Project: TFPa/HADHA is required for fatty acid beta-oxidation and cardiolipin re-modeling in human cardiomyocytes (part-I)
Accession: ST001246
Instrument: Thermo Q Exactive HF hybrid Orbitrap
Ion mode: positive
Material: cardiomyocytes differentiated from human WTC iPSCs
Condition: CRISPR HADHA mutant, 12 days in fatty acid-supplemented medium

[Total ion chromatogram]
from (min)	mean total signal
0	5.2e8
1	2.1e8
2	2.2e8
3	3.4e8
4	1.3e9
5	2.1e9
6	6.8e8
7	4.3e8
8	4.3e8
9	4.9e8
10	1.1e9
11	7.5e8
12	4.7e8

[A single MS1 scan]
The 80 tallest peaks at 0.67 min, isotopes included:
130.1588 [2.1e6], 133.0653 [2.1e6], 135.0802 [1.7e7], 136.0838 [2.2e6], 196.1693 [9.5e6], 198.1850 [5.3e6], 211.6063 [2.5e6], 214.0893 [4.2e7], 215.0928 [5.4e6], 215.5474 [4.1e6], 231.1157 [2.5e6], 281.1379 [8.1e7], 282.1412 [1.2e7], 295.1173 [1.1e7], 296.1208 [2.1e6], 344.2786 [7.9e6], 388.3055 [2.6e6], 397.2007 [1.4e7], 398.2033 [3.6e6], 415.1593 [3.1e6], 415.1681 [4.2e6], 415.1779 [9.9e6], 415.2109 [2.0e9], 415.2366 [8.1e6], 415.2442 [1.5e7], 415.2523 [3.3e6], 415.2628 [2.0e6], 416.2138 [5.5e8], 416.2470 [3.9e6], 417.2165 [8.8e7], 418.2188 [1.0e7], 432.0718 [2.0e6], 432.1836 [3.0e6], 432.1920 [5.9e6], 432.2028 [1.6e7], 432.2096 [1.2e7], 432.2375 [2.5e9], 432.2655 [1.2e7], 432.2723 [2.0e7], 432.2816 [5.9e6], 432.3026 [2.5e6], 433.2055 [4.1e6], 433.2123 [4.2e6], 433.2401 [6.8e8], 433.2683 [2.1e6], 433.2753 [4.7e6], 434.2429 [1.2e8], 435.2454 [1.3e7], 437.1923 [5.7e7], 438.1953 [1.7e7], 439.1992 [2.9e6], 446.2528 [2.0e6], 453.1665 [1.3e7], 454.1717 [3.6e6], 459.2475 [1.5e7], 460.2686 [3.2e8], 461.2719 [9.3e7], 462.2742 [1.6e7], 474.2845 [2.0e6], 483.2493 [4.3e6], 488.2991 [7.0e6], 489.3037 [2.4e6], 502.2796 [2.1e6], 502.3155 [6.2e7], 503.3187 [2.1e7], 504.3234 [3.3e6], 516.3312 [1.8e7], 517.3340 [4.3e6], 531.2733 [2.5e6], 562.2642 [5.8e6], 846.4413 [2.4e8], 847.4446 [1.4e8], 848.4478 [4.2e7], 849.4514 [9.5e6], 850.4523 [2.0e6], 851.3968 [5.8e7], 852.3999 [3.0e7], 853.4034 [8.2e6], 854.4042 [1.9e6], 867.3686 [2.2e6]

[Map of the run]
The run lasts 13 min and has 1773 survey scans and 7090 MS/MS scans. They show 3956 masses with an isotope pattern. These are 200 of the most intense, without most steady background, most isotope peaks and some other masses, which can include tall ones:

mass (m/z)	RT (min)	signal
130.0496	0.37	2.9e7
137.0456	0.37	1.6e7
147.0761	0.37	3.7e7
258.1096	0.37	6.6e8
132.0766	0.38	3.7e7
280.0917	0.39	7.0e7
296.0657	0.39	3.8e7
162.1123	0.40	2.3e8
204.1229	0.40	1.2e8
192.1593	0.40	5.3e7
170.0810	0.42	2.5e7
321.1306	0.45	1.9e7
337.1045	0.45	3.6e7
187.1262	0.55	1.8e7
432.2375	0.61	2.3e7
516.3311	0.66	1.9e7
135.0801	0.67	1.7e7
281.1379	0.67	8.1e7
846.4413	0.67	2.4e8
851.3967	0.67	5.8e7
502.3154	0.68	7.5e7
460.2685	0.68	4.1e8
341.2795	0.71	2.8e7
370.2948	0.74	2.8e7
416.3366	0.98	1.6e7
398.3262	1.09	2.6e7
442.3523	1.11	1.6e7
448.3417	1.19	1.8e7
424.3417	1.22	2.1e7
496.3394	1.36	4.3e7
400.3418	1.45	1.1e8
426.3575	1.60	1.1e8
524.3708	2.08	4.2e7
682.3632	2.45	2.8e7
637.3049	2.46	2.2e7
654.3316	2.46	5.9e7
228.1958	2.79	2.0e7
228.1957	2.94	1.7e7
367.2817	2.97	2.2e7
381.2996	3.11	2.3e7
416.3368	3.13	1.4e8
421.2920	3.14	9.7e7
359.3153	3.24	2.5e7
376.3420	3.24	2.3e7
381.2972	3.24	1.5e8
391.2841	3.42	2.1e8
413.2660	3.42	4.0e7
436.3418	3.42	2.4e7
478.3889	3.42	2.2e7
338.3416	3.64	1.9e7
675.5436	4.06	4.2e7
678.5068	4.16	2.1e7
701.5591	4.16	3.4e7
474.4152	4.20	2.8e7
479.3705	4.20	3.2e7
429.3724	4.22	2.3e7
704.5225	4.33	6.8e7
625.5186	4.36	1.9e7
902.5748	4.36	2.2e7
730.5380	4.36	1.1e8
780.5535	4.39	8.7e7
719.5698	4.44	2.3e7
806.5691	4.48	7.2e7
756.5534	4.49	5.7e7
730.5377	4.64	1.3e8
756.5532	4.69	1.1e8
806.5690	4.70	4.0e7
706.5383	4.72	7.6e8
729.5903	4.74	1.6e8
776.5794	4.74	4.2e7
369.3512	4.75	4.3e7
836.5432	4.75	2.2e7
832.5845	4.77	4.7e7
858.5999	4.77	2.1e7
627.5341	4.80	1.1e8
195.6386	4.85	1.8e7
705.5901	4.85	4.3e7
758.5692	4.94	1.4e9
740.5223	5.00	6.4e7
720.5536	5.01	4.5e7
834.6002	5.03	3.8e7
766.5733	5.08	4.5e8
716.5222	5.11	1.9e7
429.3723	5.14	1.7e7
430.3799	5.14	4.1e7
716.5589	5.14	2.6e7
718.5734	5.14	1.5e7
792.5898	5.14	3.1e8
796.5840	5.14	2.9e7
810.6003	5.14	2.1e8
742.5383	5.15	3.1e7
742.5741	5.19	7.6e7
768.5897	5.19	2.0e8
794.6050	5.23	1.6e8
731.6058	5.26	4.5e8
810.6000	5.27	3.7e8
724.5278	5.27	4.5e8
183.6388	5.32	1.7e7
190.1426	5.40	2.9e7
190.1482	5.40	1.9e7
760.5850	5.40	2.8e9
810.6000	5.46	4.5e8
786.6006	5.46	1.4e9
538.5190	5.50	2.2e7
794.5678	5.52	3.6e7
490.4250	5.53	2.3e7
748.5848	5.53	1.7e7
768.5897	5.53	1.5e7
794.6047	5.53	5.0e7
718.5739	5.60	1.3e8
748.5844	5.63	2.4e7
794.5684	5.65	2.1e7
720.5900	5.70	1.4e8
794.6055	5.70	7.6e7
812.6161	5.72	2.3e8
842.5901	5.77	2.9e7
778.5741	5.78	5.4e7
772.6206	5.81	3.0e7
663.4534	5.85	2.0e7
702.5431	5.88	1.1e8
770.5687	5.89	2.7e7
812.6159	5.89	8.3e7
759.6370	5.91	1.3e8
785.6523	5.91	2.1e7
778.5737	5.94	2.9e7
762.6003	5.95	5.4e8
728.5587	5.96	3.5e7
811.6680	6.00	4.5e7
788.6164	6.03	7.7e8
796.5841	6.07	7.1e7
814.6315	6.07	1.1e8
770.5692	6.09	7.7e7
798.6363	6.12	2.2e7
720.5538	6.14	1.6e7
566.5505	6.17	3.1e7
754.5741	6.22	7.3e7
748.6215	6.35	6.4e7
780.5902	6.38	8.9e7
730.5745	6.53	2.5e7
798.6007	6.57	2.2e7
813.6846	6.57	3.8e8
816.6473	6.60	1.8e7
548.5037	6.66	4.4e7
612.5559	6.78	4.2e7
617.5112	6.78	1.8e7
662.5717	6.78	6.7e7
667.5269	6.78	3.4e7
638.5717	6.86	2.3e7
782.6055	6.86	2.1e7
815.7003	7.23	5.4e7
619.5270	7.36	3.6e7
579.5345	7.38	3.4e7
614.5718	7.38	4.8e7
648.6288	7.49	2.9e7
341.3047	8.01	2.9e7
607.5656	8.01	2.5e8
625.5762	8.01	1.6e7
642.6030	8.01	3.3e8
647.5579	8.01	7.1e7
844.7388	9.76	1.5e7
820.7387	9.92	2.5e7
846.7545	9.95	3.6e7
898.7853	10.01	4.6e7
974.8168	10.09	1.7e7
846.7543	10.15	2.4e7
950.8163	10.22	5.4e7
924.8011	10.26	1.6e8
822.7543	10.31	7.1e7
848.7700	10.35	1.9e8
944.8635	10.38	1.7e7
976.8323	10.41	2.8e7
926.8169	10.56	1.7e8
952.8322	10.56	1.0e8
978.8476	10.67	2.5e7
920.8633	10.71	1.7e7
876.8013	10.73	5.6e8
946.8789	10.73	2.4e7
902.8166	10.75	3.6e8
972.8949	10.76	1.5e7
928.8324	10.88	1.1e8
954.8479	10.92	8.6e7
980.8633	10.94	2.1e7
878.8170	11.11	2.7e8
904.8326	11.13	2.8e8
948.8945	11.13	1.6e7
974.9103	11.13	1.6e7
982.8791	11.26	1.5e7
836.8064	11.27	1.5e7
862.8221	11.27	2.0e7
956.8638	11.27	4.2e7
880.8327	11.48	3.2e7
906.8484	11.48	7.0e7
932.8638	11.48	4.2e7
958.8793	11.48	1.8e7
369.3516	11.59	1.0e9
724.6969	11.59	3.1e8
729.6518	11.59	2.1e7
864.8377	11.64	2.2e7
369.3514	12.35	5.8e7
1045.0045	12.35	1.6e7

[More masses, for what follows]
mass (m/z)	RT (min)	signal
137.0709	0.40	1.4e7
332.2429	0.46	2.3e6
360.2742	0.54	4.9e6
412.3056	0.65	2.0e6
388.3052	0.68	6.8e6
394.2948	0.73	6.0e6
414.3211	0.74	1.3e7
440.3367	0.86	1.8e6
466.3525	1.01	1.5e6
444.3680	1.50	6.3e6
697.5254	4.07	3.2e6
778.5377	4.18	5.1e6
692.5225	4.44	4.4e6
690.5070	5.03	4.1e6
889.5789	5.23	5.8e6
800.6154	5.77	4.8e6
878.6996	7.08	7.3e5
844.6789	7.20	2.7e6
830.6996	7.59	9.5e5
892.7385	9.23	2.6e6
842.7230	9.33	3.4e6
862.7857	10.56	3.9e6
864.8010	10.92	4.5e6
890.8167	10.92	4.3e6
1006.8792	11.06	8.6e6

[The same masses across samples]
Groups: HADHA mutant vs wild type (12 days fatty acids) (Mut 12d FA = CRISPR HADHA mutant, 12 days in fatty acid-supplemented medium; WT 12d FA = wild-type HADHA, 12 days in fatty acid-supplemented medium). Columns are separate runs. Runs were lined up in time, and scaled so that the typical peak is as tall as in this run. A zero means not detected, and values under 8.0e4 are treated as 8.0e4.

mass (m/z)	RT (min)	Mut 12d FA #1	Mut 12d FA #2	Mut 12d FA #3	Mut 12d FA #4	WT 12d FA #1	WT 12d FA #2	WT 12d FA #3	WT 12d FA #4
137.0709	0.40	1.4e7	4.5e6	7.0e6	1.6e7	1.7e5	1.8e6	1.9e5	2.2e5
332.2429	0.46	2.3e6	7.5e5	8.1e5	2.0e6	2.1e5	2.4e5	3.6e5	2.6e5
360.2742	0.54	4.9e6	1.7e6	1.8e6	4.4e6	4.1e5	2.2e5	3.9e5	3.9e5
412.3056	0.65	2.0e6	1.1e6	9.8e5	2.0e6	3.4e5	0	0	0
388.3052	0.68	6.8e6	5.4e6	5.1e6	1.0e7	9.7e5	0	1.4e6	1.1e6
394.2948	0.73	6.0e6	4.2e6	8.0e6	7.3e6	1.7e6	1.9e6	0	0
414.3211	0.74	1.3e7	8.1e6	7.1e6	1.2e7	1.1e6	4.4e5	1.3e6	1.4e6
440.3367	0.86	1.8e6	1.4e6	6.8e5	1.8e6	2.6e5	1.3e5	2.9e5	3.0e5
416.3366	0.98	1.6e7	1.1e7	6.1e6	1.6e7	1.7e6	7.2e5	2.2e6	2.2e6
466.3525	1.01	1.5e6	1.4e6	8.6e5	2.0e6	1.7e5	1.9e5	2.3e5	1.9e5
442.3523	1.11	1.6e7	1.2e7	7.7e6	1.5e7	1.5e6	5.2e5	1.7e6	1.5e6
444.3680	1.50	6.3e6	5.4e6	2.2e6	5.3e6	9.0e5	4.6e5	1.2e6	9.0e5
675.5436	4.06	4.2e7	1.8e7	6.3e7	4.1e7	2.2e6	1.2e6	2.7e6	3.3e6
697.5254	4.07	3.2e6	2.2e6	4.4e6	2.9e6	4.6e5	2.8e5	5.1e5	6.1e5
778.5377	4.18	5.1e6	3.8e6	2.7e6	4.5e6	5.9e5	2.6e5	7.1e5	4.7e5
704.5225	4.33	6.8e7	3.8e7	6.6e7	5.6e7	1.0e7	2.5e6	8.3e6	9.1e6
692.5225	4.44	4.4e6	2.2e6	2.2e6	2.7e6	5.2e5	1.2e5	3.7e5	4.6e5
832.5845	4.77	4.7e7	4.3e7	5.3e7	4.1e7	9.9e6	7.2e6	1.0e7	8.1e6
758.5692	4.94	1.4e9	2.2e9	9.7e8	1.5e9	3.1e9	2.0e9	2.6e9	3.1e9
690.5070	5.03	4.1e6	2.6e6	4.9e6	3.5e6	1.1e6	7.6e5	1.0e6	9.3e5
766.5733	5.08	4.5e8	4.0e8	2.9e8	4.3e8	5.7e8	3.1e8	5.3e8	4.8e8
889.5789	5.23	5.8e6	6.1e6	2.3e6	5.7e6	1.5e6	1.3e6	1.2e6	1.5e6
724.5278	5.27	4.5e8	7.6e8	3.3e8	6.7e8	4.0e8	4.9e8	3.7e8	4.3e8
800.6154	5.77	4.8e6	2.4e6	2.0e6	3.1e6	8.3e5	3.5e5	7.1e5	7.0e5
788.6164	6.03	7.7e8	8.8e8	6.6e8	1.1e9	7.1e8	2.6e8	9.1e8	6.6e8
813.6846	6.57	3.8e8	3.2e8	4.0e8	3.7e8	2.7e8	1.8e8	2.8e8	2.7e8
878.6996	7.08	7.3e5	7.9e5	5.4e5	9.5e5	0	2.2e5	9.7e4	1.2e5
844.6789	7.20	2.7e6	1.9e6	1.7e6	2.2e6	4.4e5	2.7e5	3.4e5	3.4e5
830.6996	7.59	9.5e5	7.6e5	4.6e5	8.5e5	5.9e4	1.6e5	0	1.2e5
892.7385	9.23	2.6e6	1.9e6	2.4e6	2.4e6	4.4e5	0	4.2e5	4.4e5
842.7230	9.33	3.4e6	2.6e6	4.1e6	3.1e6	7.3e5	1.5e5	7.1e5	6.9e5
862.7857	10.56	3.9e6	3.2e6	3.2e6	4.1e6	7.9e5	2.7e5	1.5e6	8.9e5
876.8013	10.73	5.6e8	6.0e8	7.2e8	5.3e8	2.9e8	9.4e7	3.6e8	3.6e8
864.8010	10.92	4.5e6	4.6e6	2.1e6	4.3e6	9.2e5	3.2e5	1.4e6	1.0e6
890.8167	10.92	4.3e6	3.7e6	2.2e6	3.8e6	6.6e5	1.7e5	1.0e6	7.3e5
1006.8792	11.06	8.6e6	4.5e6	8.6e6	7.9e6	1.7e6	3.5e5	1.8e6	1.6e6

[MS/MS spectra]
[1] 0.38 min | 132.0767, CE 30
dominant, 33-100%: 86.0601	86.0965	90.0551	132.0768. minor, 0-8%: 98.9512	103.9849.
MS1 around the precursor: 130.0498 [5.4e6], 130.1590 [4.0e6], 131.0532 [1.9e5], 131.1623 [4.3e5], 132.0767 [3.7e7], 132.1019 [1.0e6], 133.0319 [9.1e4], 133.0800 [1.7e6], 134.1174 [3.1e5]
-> Likely Creatine, CN(CC(=O)O)C(=N)N (C4H9N3O2, [M+H]+). Estimated probability 0.77. Class: Carboxylic acids and derivatives.
Peaks: 90.0551: C3H8NO2+ (CH2N2 lost); 132.0768: C4H10N3O2+ precursor
Possible structures for C4H9N3O2 [M+H]+ (probability): Creatine, CN(CC(=O)O)C(=N)N: 0.77; 2-carbamimidamidopropanoic acid, CC(NC(=N)N)C(=O)O: 0.05; not listed: 0.18

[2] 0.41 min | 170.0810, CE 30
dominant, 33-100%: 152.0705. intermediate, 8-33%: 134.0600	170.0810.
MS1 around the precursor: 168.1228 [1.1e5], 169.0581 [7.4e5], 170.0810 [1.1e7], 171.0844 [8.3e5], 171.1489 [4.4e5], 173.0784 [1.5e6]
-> pyridoxine, Cc1ncc(CO)c(CO)c1O; C8H11NO3, [M+H]+. No standard was run. Estimated probability 0.91. Class: Pyridines and derivatives.
Peaks: 134.0600: C8H8NO+ (2 H2O lost); 152.0705: C8H10NO2+ (H2O lost); 170.0810: C8H12NO3+ precursor
Possible structures for C8H11NO3 [M+H]+ (probability): pyridoxine, Cc1ncc(CO)c(CO)c1O: 0.91; not listed: 0.09

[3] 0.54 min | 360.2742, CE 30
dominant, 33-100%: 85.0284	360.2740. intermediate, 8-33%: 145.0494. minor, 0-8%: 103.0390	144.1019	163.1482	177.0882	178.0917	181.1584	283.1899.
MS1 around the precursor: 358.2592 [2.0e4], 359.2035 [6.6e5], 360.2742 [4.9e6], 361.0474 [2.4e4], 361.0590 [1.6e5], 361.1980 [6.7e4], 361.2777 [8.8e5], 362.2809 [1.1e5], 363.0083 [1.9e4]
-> CAR 12:0;O, C19H37NO5, [M+H]+; acylcarnitine by its class-specific fragments.
Peaks: 85.0284: C4H5O2+; 103.0390: C4H7O3+; 144.1019: C7H14NO2+; 145.0494: C6H9O4+; 283.1899: C16H27O4+; 360.2740: C19H38NO5+ precursor

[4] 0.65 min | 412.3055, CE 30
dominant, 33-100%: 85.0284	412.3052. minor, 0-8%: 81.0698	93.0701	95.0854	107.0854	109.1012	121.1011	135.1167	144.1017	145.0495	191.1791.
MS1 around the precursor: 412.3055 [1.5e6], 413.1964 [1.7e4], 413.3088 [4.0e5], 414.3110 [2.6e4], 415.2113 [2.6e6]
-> Fragments are those of a acylcarnitine. Mass fits CAR 16:2;O, C23H41NO5, as [M+H]+.
Peaks: 81.0698: C6H9+; 85.0284: C4H5O2+; 95.0854: C7H11+; 109.1012: C8H13+; 121.1011: C9H13+; 135.1167: C10H15+; 144.1017: C7H14NO2+; 145.0495: C6H9O4+; 191.1791: C14H23+; 412.3052: C23H42NO5+ precursor

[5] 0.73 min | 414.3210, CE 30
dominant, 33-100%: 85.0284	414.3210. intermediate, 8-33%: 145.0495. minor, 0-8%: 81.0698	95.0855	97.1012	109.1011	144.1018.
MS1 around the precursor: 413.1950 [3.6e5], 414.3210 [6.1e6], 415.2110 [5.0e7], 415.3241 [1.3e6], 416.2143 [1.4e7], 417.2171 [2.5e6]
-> [M+H]+ of CAR 16:1;O, C23H43NO5 (rule-based lipid annotation).
Peaks: 85.0284: C4H5O2+; 95.0855: C7H11+; 144.1018: C7H14NO2+; 145.0495: C6H9O4+; 414.3210: C23H44NO5+ precursor

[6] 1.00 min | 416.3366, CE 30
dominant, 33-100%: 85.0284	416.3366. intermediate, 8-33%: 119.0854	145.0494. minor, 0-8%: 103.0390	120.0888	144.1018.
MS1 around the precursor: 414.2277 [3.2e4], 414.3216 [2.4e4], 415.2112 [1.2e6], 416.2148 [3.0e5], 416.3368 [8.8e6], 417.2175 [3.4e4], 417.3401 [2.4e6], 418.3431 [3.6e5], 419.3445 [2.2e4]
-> Lipid: CAR 16:0;O (C23H45NO5, [M+H]+).
Peaks: 85.0284: C4H5O2+; 103.0390: C4H7O3+; 119.0854: C9H11+; 144.1018: C7H14NO2+; 145.0494: C6H9O4+; 416.3366: C23H46NO5+ precursor

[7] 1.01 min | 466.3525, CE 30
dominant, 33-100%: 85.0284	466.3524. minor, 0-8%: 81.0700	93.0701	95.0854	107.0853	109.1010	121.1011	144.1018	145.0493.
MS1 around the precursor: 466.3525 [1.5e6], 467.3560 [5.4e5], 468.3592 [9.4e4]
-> CAR 20:3;O, C27H47NO5, [M+H]+; acylcarnitine by its class-specific fragments. The places of the oxygens and of any double bond are not determined.
Peaks: 81.0700: C6H9+; 85.0284: C4H5O2+; 93.0701: C7H9+; 95.0854: C7H11+; 121.1011: C9H13+; 144.1018: C7H14NO2+; 145.0493: C6H9O4+; 466.3524: C27H48NO5+ precursor

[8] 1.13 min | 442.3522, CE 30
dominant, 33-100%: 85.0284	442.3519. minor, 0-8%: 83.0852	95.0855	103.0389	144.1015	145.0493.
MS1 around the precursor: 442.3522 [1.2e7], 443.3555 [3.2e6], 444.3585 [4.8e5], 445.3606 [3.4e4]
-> Fragments are those of a acylcarnitine. Mass fits CAR 18:1;O, C25H47NO5, as [M+H]+.
Peaks: 85.0284: C4H5O2+; 144.1015: C7H14NO2+; 145.0493: C6H9O4+; 442.3519: C25H48NO5+ precursor

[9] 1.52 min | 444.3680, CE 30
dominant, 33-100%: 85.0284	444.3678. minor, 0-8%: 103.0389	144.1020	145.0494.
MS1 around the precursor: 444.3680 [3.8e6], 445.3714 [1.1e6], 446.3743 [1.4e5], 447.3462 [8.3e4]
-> Fragments are those of a acylcarnitine. Mass fits CAR 18:0;O, C25H49NO5, as [M+H]+.
Peaks: 85.0284: C4H5O2+; 144.1020: C7H14NO2+; 145.0494: C6H9O4+; 444.3678: C25H50NO5+ precursor

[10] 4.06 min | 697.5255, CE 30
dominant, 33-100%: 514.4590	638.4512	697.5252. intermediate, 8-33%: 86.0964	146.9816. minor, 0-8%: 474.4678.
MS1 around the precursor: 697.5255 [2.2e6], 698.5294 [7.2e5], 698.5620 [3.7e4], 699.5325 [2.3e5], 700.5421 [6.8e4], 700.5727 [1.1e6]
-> Lipid SM 32:1;O2 (C37H75N2O6P, [M+Na]+); chains and positions are not fixed. Estimated probability 0.97.
Peaks: 86.0964: C5H12N+; 146.9816: C2H5NaO4P+; 474.4678: C32H60NO+; 514.4590: C32H61NNaO2+ (C5H14NO4P lost); 638.4512: C34H66NNaO6P+ (C3H9N lost); 697.5252: C37H75N2NaO6P+ precursor

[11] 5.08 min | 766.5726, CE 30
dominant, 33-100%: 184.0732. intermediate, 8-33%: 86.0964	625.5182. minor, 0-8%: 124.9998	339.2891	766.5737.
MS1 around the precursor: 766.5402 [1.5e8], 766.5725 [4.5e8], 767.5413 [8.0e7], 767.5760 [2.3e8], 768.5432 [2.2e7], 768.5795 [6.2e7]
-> Lipid: PC O-36:5 (C44H80NO7P, [M+H]+).
Peaks: 86.0964: C5H12N+; 124.9998: C2H6O4P+; 184.0732: C5H15NO4P+; 766.5737: C44H81NO7P+ precursor

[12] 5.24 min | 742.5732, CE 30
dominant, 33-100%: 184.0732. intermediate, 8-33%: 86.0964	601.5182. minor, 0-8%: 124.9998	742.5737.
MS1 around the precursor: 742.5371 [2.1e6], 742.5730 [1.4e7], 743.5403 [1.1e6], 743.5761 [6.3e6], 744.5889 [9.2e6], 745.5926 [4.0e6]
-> [M+H]+ of PC O-34:3, C42H80NO7P (rule-based lipid annotation).
Peaks: 86.0964: C5H12N+; 124.9998: C2H6O4P+; 184.0732: C5H15NO4P+; 601.5182: C39H69O4+; 742.5737: C42H81NO7P+ precursor

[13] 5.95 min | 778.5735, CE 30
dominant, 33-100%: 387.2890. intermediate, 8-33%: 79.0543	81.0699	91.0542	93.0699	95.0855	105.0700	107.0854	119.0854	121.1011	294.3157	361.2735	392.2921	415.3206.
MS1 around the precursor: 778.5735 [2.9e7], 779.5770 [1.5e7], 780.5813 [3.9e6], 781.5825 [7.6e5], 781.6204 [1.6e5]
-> Tentatively the lipid PE O-40:6 (C45H80NO7P, [M+H]+). Estimated probability 0.58.
Peaks: 79.0543: C6H7+; 81.0699: C6H9+; 91.0542: C7H7+; 93.0699: C7H9+; 95.0855: C7H11+; 105.0700: C8H9+; 107.0854: C8H11+; 119.0854: C9H11+; 121.1011: C9H13+; 294.3157: C20H40N+; 361.2735: C23H37O3+; 387.2890: C25H39O3+; 392.2921: C20H43NO4P+; 415.3206: C27H43O3+

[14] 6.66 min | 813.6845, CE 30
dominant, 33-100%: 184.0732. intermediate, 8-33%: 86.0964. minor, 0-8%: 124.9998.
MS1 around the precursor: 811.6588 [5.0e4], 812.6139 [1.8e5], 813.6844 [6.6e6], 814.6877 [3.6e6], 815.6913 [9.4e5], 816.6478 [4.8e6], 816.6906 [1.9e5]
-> Lipid SM 42:2;O2 (C47H93N2O6P, [M+H]+); chains and positions are not fixed. Estimated probability 0.99.
Peaks: 86.0964: C5H12N+; 124.9998: C2H6O4P+; 184.0732: C5H15NO4P+

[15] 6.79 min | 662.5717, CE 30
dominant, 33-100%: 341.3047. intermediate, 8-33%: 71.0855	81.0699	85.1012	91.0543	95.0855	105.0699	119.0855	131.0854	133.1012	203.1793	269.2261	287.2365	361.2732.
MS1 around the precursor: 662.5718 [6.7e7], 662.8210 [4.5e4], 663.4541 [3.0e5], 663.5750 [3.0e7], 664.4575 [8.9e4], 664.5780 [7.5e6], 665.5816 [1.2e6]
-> Level 3: DG 18:0_20:4 | C41H72O5 | [M+NH4]+.
Peaks: 71.0855: C5H11+; 81.0699: C6H9+; 85.1012: C6H13+; 91.0543: C7H7+; 95.0855: C7H11+; 105.0699: C8H9+; 119.0855: C9H11+; 131.0854: C10H11+; 133.1012: C10H13+; 203.1793: C15H23+; 269.2261: C20H29+; 287.2365: C20H31O+; 341.3047: C21H41O3+; 361.2732: C23H37O3+

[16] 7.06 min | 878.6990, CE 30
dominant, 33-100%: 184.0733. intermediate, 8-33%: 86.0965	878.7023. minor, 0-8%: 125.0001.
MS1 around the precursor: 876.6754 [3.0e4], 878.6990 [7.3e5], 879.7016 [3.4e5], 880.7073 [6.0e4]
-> Lipid PC O-44:5 (C52H96NO7P, [M+H]+); chains and positions are not fixed. Estimated probability 0.98.
Peaks: 86.0965: C5H12N+; 125.0001: C2H6O4P+; 184.0733: C5H15NO4P+; 878.7023: C52H97NO7P+ precursor

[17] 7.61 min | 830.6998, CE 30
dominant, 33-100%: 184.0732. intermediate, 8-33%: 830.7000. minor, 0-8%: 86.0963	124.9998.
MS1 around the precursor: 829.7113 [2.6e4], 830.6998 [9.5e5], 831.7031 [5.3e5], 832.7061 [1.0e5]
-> Lipid PC O-40:1 (C48H96NO7P, [M+H]+); chains and positions are not fixed. Estimated probability 0.95.
Peaks: 86.0963: C5H12N+; 184.0732: C5H15NO4P+; 830.7000: C48H97NO7P+ precursor

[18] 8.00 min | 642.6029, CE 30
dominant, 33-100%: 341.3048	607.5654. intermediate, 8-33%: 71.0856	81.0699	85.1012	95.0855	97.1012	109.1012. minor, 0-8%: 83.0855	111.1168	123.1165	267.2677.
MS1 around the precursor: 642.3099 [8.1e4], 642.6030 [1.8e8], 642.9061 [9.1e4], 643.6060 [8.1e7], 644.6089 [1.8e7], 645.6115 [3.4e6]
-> Level 3: DG 18:0_18:0 | C39H76O5 | [M+NH4]+. Branching and the place of the chain on the backbone are not determined.
Peaks: 71.0856: C5H11+; 81.0699: C6H9+; 83.0855: C6H11+; 85.1012: C6H13+; 95.0855: C7H11+; 97.1012: C7H13+; 109.1012: C8H13+; 123.1165: C9H15+; 267.2677: C18H35O+; 341.3048: C21H41O3+; 607.5654: C39H75O4+ (H2O + NH3 lost)

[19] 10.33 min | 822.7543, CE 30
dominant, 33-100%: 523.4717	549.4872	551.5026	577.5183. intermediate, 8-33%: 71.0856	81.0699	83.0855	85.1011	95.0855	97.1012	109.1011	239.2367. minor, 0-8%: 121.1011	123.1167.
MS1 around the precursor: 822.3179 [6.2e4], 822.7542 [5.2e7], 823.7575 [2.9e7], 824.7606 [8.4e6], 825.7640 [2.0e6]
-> Level 3: TG 48:1 | C51H96O6 | [M+NH4]+.
Peaks: 71.0856: C5H11+; 81.0699: C6H9+; 83.0855: C6H11+; 85.1011: C6H13+; 95.0855: C7H11+; 97.1012: C7H13+; 109.1011: C8H13+; 121.1011: C9H13+; 123.1167: C9H15+; 239.2367: C16H31O+; 523.4717: C33H63O4+; 549.4872: C35H65O4+; 551.5026: C35H67O4+; 577.5183: C37H69O4+

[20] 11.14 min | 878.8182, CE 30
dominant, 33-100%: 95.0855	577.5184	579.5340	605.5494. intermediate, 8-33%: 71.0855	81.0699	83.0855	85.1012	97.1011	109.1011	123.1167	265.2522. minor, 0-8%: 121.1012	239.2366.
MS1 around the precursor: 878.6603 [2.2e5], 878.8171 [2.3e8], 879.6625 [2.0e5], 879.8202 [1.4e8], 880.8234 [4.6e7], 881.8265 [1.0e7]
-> [M+NH4]+ of TG 52:1, C55H104O6 (rule-based lipid annotation).
Peaks: 71.0855: C5H11+; 81.0699: C6H9+; 83.0855: C6H11+; 85.1012: C6H13+; 95.0855: C7H11+; 97.1011: C7H13+; 109.1011: C8H13+; 121.1012: C9H13+; 123.1167: C9H15+; 239.2366: C16H31O+; 265.2522: C18H33O+; 577.5184: C37H69O4+; 579.5340: C37H71O4+; 605.5494: C39H73O4+

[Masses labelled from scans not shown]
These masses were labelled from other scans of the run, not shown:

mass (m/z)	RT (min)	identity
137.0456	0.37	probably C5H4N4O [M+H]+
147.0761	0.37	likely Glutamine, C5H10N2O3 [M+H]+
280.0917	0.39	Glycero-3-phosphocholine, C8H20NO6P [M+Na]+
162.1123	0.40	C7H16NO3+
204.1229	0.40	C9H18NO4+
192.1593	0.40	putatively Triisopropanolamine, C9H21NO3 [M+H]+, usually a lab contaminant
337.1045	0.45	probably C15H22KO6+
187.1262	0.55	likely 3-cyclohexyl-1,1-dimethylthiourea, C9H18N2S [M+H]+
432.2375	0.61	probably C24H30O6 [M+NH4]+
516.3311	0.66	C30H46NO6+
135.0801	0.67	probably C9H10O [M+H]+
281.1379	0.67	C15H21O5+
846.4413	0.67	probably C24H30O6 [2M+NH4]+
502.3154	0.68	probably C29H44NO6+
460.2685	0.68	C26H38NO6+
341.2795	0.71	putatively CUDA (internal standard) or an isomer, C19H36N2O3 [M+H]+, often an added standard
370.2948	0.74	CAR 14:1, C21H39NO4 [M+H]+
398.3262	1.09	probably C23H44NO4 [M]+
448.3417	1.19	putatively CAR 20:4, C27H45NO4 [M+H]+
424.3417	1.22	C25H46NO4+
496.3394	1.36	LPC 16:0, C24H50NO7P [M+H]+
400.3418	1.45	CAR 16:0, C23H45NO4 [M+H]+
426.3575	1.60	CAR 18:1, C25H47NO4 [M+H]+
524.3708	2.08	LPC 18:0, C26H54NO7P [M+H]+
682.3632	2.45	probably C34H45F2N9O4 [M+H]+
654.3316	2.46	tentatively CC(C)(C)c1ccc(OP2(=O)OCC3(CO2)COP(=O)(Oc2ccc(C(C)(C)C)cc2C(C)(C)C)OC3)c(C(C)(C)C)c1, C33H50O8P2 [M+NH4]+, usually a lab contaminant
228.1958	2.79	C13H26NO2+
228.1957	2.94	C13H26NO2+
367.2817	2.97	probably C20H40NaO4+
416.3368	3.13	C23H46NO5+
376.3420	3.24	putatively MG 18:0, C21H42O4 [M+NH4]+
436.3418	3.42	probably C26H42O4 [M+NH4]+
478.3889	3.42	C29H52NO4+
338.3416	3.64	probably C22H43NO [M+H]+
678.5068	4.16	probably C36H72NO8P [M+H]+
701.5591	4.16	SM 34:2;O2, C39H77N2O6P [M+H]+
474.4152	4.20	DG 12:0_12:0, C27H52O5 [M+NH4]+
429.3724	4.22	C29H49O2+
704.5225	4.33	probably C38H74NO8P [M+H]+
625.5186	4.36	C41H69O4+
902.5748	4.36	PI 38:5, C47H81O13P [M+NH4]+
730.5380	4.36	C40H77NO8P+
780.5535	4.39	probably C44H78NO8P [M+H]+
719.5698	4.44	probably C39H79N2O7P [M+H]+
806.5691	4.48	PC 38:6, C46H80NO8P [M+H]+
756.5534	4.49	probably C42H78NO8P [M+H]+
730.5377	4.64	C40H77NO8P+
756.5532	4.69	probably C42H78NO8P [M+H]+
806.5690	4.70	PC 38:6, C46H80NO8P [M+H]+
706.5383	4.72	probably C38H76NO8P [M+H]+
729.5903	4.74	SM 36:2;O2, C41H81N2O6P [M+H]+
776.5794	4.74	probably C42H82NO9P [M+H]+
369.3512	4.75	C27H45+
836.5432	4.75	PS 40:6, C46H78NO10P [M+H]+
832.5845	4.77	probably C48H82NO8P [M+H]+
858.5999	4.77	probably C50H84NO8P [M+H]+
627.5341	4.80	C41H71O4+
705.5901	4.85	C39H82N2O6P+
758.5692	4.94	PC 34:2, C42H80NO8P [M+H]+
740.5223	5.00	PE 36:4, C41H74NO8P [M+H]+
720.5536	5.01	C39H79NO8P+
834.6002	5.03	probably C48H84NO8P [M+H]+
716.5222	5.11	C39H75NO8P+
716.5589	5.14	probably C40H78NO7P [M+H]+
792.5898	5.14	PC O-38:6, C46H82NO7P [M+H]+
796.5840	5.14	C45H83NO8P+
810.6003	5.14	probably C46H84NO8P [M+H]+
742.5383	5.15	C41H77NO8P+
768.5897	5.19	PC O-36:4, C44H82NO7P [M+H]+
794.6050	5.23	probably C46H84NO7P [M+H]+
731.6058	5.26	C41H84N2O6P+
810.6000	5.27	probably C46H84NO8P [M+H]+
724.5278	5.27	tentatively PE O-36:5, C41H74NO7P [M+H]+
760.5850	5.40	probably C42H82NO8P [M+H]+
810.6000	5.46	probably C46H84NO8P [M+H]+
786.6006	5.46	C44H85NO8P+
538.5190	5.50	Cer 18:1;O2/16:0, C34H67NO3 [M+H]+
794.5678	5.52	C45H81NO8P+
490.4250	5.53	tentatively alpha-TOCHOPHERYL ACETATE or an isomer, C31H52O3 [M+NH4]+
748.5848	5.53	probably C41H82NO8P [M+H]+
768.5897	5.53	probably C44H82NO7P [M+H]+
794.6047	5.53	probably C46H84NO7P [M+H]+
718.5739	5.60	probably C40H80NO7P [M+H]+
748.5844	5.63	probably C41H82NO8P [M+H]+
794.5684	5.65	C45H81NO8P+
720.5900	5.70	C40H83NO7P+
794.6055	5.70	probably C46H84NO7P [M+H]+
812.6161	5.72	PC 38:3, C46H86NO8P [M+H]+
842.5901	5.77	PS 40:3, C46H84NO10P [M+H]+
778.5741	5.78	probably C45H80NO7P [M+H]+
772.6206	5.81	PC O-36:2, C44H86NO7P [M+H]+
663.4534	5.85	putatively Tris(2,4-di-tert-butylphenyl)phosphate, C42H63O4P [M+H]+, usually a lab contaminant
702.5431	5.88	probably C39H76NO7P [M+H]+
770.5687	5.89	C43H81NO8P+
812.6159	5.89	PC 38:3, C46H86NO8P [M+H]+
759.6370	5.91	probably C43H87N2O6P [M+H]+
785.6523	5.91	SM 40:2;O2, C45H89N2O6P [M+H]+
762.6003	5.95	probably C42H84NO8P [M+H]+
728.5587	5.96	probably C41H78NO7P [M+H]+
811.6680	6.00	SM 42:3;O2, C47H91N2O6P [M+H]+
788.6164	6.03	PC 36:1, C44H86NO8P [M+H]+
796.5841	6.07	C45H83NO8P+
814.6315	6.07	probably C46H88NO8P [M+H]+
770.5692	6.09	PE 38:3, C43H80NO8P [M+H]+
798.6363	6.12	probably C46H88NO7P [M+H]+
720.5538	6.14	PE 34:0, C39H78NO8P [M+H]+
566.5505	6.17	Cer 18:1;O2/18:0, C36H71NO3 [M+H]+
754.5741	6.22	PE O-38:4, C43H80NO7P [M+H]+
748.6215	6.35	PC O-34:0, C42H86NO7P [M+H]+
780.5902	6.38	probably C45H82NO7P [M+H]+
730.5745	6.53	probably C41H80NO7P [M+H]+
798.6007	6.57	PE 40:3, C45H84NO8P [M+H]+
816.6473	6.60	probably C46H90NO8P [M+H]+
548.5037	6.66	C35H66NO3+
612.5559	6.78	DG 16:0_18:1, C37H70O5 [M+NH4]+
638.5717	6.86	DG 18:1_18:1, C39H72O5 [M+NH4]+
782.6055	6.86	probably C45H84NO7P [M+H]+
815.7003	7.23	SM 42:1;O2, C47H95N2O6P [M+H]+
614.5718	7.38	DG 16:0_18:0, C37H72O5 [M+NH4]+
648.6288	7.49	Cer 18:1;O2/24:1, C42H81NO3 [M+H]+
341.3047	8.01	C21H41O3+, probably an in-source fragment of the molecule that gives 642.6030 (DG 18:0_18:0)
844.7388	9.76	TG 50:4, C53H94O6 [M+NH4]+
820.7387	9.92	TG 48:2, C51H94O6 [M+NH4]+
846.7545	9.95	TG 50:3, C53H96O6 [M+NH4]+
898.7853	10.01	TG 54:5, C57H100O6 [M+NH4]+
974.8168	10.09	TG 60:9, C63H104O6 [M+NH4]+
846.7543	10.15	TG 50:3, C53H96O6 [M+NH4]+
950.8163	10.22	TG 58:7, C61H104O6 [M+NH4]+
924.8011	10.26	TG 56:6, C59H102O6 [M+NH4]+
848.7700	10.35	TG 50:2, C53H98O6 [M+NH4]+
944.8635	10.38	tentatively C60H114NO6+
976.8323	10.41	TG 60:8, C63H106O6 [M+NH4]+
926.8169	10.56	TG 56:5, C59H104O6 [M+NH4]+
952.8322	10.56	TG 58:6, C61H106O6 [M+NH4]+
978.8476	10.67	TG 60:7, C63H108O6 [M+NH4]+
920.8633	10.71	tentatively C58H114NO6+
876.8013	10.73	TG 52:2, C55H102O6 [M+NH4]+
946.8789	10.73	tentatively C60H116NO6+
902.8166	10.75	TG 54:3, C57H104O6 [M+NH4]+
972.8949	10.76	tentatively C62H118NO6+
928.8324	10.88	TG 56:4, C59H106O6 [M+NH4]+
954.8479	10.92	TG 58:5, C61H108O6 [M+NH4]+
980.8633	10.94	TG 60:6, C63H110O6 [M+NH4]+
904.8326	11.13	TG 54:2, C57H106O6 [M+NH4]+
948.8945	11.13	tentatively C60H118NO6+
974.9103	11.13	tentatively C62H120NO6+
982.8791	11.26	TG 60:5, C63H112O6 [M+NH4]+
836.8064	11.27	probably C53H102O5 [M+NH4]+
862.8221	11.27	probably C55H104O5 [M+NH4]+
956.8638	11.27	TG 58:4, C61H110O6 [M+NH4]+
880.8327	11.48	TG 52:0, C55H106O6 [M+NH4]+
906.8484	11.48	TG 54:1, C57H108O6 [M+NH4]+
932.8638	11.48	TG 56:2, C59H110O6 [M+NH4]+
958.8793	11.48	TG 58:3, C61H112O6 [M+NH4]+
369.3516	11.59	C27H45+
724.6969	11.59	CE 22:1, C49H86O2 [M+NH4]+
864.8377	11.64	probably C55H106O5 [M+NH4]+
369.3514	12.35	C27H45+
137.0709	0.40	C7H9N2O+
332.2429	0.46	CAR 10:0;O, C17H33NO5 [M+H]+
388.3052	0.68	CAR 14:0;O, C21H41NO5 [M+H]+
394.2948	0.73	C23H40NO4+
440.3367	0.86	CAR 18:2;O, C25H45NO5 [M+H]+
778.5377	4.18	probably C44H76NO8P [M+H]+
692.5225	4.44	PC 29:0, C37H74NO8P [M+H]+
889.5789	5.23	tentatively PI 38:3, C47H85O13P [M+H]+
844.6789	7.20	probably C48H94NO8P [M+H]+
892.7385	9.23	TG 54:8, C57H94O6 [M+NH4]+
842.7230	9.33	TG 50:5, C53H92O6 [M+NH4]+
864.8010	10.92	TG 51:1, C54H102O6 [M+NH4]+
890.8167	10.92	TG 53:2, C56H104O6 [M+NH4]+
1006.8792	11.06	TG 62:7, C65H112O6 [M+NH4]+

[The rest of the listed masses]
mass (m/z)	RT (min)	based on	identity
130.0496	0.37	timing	probably [M+H-NH3]+ of the molecule that gives 147.0761 (likely Glutamine)
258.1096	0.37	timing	probably [M+H]+ of the molecule that gives 280.0917 (Glycero-3-phosphocholine)
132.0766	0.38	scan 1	likely Creatine, C4H9N3O2 [M+H]+
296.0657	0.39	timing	probably [M+K]+ of the molecule that gives 280.0917 (Glycero-3-phosphocholine)
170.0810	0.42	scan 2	pyridoxine, C8H11NO3 [M+H]+
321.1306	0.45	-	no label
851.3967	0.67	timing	probably [2M+Na]+ of the molecule that gives 846.4413 (C24H30O6)
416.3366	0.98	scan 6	CAR 16:0;O, C23H45NO5 [M+H]+
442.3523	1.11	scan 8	CAR 18:1;O, C25H47NO5 [M+H]+
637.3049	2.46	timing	probably [M+H]+ of the molecule that gives 654.3316 (C33H50O8P2), usually a lab contaminant
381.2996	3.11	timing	probably [M+H-H2O]+ of the molecule that gives 416.3368 (C23H42O5)
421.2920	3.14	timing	probably [M+Na]+ of the molecule that gives 416.3368 (C23H42O5)
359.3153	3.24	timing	probably [M+H]+ of the molecule that gives 376.3420 (putatively MG 18:0)
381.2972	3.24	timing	probably [M+Na]+ of the molecule that gives 376.3420 (putatively MG 18:0)
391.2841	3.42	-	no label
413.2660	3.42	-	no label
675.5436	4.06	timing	probably [M+H]+ of the molecule that gives 697.5254 (SM 32:1;O2)
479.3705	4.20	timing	probably [M+Na]+ of the molecule that gives 474.4152 (DG 12:0_12:0)
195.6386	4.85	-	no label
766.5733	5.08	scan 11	PC O-36:5, C44H80NO7P [M+H]+
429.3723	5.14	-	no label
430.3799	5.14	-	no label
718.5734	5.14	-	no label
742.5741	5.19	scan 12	PC O-34:3, C42H80NO7P [M+H]+
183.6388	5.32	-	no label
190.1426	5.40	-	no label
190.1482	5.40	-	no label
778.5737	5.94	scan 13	tentatively PE O-40:6, C45H80NO7P [M+H]+
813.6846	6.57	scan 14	SM 42:2;O2, C47H93N2O6P [M+H]+
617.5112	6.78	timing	probably [M+Na]+ of the molecule that gives 612.5559 (DG 16:0_18:1)
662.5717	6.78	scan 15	DG 18:0_20:4, C41H72O5 [M+NH4]+
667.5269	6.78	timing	probably [M+Na]+ of the molecule that gives 662.5717 (DG 18:0_20:4)
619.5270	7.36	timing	probably [M+Na]+ of the molecule that gives 614.5718 (DG 16:0_18:0)
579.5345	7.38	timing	probably [M+H-H2O]+ of the molecule that gives 614.5718 (DG 16:0_18:0)
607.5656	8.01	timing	probably [M+H-H2O]+ of the molecule that gives 642.6030 (DG 18:0_18:0)
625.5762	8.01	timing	probably [M+H]+ of the molecule that gives 642.6030 (DG 18:0_18:0)
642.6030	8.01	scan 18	DG 18:0_18:0, C39H76O5 [M+NH4]+
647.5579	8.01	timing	probably [M+Na]+ of the molecule that gives 642.6030 (DG 18:0_18:0)
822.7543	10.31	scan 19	TG 48:1, C51H96O6 [M+NH4]+
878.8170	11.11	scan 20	TG 52:1, C55H104O6 [M+NH4]+
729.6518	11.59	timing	probably [M+Na]+ of the molecule that gives 724.6969 (CE 22:1)
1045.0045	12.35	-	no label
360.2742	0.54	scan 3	CAR 12:0;O, C19H37NO5 [M+H]+
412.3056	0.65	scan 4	CAR 16:2;O, C23H41NO5 [M+H]+
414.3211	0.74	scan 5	CAR 16:1;O, C23H43NO5 [M+H]+
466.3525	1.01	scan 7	CAR 20:3;O, C27H47NO5 [M+H]+
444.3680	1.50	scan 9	CAR 18:0;O, C25H49NO5 [M+H]+
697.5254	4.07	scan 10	SM 32:1;O2, C37H75N2O6P [M+Na]+
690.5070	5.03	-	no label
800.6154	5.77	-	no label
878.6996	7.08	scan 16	PC O-44:5, C52H96NO7P [M+H]+
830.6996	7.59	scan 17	PC O-40:1, C48H96NO7P [M+H]+
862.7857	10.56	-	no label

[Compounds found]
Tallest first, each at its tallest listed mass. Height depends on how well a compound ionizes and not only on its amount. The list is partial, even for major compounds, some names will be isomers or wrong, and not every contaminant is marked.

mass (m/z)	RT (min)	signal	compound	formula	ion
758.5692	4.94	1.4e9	PC 34:2	C42H80NO8P	[M+H]+
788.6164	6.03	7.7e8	PC 36:1	C44H86NO8P	[M+H]+
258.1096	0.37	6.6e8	Glycero-3-phosphocholine	C8H20NO6P	probably [M+H]+
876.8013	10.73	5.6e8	TG 52:2	C55H102O6	[M+NH4]+
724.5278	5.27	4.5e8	tentatively PE O-36:5	C41H74NO7P	[M+H]+
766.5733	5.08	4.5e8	PC O-36:5	C44H80NO7P	[M+H]+
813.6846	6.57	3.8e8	SM 42:2;O2	C47H93N2O6P	[M+H]+
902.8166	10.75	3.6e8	TG 54:3	C57H104O6	[M+NH4]+
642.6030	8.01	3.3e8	DG 18:0_18:0	C39H76O5	[M+NH4]+
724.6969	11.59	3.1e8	CE 22:1	C49H86O2	[M+NH4]+
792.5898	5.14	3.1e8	PC O-38:6	C46H82NO7P	[M+H]+
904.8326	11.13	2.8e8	TG 54:2	C57H106O6	[M+NH4]+
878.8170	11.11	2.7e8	TG 52:1	C55H104O6	[M+NH4]+
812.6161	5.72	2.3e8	PC 38:3	C46H86NO8P	[M+H]+
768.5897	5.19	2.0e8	PC O-36:4	C44H82NO7P	[M+H]+
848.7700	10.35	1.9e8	TG 50:2	C53H98O6	[M+NH4]+
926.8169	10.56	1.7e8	TG 56:5	C59H104O6	[M+NH4]+
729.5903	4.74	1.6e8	SM 36:2;O2	C41H81N2O6P	[M+H]+
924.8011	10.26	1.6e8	TG 56:6	C59H102O6	[M+NH4]+
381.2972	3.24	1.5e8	putatively MG 18:0	C21H42O4	probably [M+Na]+
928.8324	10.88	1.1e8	TG 56:4	C59H106O6	[M+NH4]+
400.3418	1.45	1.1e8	CAR 16:0	C23H45NO4	[M+H]+
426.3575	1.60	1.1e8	CAR 18:1	C25H47NO4	[M+H]+
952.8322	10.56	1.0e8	TG 58:6	C61H106O6	[M+NH4]+
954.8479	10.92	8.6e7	TG 58:5	C61H108O6	[M+NH4]+
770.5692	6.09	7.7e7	PE 38:3	C43H80NO8P	[M+H]+
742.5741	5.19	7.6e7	PC O-34:3	C42H80NO7P	[M+H]+
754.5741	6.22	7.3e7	PE O-38:4	C43H80NO7P	[M+H]+
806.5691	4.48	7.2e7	PC 38:6	C46H80NO8P	[M+H]+
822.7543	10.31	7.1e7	TG 48:1	C51H96O6	[M+NH4]+
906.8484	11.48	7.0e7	TG 54:1	C57H108O6	[M+NH4]+
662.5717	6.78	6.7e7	DG 18:0_20:4	C41H72O5	[M+NH4]+
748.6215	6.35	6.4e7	PC O-34:0	C42H86NO7P	[M+H]+
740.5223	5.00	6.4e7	PE 36:4	C41H74NO8P	[M+H]+
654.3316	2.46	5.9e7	tentatively CC(C)(C)c1ccc(OP2(=O)OCC3(CO2)COP(=O)(Oc2ccc(C(C)(C)C)cc2C(C)(C)C)OC3)c(C(C)(C)C)c1, usually a lab contaminant	C33H50O8P2	[M+NH4]+
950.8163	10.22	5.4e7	TG 58:7	C61H104O6	[M+NH4]+
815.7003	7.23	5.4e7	SM 42:1;O2	C47H95N2O6P	[M+H]+
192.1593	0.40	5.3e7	putatively Triisopropanolamine, usually a lab contaminant	C9H21NO3	[M+H]+
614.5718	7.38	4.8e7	DG 16:0_18:0	C37H72O5	[M+NH4]+
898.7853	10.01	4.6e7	TG 54:5	C57H100O6	[M+NH4]+
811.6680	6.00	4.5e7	SM 42:3;O2	C47H91N2O6P	[M+H]+
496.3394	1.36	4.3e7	LPC 16:0	C24H50NO7P	[M+H]+
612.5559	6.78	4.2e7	DG 16:0_18:1	C37H70O5	[M+NH4]+
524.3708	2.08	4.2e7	LPC 18:0	C26H54NO7P	[M+H]+
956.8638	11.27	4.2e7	TG 58:4	C61H110O6	[M+NH4]+
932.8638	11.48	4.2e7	TG 56:2	C59H110O6	[M+NH4]+
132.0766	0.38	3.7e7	likely Creatine	C4H9N3O2	[M+H]+
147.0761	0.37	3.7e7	likely Glutamine	C5H10N2O3	[M+H]+
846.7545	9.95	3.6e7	TG 50:3	C53H96O6	[M+NH4]+
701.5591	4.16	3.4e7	SM 34:2;O2	C39H77N2O6P	[M+H]+
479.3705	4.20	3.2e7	DG 12:0_12:0	C27H52O5	probably [M+Na]+
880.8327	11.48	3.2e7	TG 52:0	C55H106O6	[M+NH4]+
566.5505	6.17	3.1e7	Cer 18:1;O2/18:0	C36H71NO3	[M+H]+
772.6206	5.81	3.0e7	PC O-36:2	C44H86NO7P	[M+H]+
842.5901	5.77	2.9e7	PS 40:3	C46H84NO10P	[M+H]+
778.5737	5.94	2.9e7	tentatively PE O-40:6	C45H80NO7P	[M+H]+
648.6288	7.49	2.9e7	Cer 18:1;O2/24:1	C42H81NO3	[M+H]+
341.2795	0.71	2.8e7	putatively CUDA (internal standard) or an isomer, often an added standard	C19H36N2O3	[M+H]+
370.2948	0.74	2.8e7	CAR 14:1	C21H39NO4	[M+H]+
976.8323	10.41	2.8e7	TG 60:8	C63H106O6	[M+NH4]+
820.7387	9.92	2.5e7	TG 48:2	C51H94O6	[M+NH4]+
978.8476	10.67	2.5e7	TG 60:7	C63H108O6	[M+NH4]+
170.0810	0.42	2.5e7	pyridoxine	C8H11NO3	[M+H]+
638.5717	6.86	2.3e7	DG 18:1_18:1	C39H72O5	[M+NH4]+
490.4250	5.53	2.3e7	tentatively alpha-TOCHOPHERYL ACETATE or an isomer	C31H52O3	[M+NH4]+
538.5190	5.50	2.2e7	Cer 18:1;O2/16:0	C34H67NO3	[M+H]+
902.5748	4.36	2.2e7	PI 38:5	C47H81O13P	[M+NH4]+
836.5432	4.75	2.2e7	PS 40:6	C46H78NO10P	[M+H]+
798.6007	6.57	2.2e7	PE 40:3	C45H84NO8P	[M+H]+
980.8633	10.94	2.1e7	TG 60:6	C63H110O6	[M+NH4]+

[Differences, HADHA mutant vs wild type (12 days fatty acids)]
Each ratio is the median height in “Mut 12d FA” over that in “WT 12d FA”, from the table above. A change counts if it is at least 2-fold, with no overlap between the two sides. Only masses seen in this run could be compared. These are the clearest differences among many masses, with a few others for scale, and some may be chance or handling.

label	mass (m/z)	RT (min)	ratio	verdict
C7H9N2O+	137.0709	0.40	51	more in Mut 12d FA
CAR 16:2;O, C23H41NO5 [M+H]+	412.3056	0.65	over 19	more in Mut 12d FA
probably [M+H]+ of the molecule that gives 697.5254 (SM 32:1;O2)	675.5436	4.06	17	more in Mut 12d FA
CAR 18:1;O, C25H47NO5 [M+H]+	442.3523	1.11	9	more in Mut 12d FA
CAR 16:1;O, C23H43NO5 [M+H]+	414.3211	0.74	8.4	more in Mut 12d FA
PC O-40:1, C48H96NO7P [M+H]+	830.6996	7.59	8.1	more in Mut 12d FA
CAR 12:0;O, C19H37NO5 [M+H]+	360.2742	0.54	7.9	more in Mut 12d FA
probably C44H76NO8P [M+H]+	778.5377	4.18	7.8	more in Mut 12d FA
CAR 20:3;O, C27H47NO5 [M+H]+	466.3525	1.01	7.6	more in Mut 12d FA
C23H40NO4+	394.2948	0.73	7.5	more in Mut 12d FA
probably C38H74NO8P [M+H]+	704.5225	4.33	7	more in Mut 12d FA
PC O-44:5, C52H96NO7P [M+H]+	878.6996	7.08	7	more in Mut 12d FA
CAR 16:0;O, C23H45NO5 [M+H]+	416.3366	0.98	6.9	more in Mut 12d FA
SM 32:1;O2, C37H75N2O6P [M+Na]+	697.5254	4.07	6.3	more in Mut 12d FA
probably C48H94NO8P [M+H]+	844.6789	7.20	6	more in Mut 12d FA
CAR 18:0;O, C25H49NO5 [M+H]+	444.3680	1.50	5.9	more in Mut 12d FA
PC 29:0, C37H74NO8P [M+H]+	692.5225	4.44	5.9	more in Mut 12d FA
CAR 14:0;O, C21H41NO5 [M+H]+	388.3052	0.68	5.9	more in Mut 12d FA
CAR 18:2;O, C25H45NO5 [M+H]+	440.3367	0.86	5.8	more in Mut 12d FA
CAR 10:0;O, C17H33NO5 [M+H]+	332.2429	0.46	5.6	more in Mut 12d FA
TG 54:8, C57H94O6 [M+NH4]+	892.7385	9.23	5.6	more in Mut 12d FA
TG 53:2, C56H104O6 [M+NH4]+	890.8167	10.92	5.4	more in Mut 12d FA
TG 62:7, C65H112O6 [M+NH4]+	1006.8792	11.06	5	more in Mut 12d FA
probably C48H82NO8P [M+H]+	832.5845	4.77	5	more in Mut 12d FA
TG 50:5, C53H92O6 [M+NH4]+	842.7230	9.33	4.6	more in Mut 12d FA
TG 51:1, C54H102O6 [M+NH4]+	864.8010	10.92	4.6	more in Mut 12d FA
no label	862.7857	10.56	4.2	more in Mut 12d FA
tentatively PI 38:3, C47H85O13P [M+H]+	889.5789	5.23	4.1	more in Mut 12d FA
no label	690.5070	5.03	3.9	more in Mut 12d FA
no label	800.6154	5.77	3.9	more in Mut 12d FA
TG 52:2, C55H102O6 [M+NH4]+	876.8013	10.73	1.8	not clearly different
SM 42:2;O2, C47H93N2O6P [M+H]+	813.6846	6.57	1.4	not clearly different
tentatively PE O-36:5, C41H74NO7P [M+H]+	724.5278	5.27	1.3	not clearly different
PC 36:1, C44H86NO8P [M+H]+	788.6164	6.03	1.2	not clearly different
PC O-36:5, C44H80NO7P [M+H]+	766.5733	5.08	0.82	not clearly different
PC 34:2, C42H80NO8P [M+H]+	758.5692	4.94	0.51	not clearly different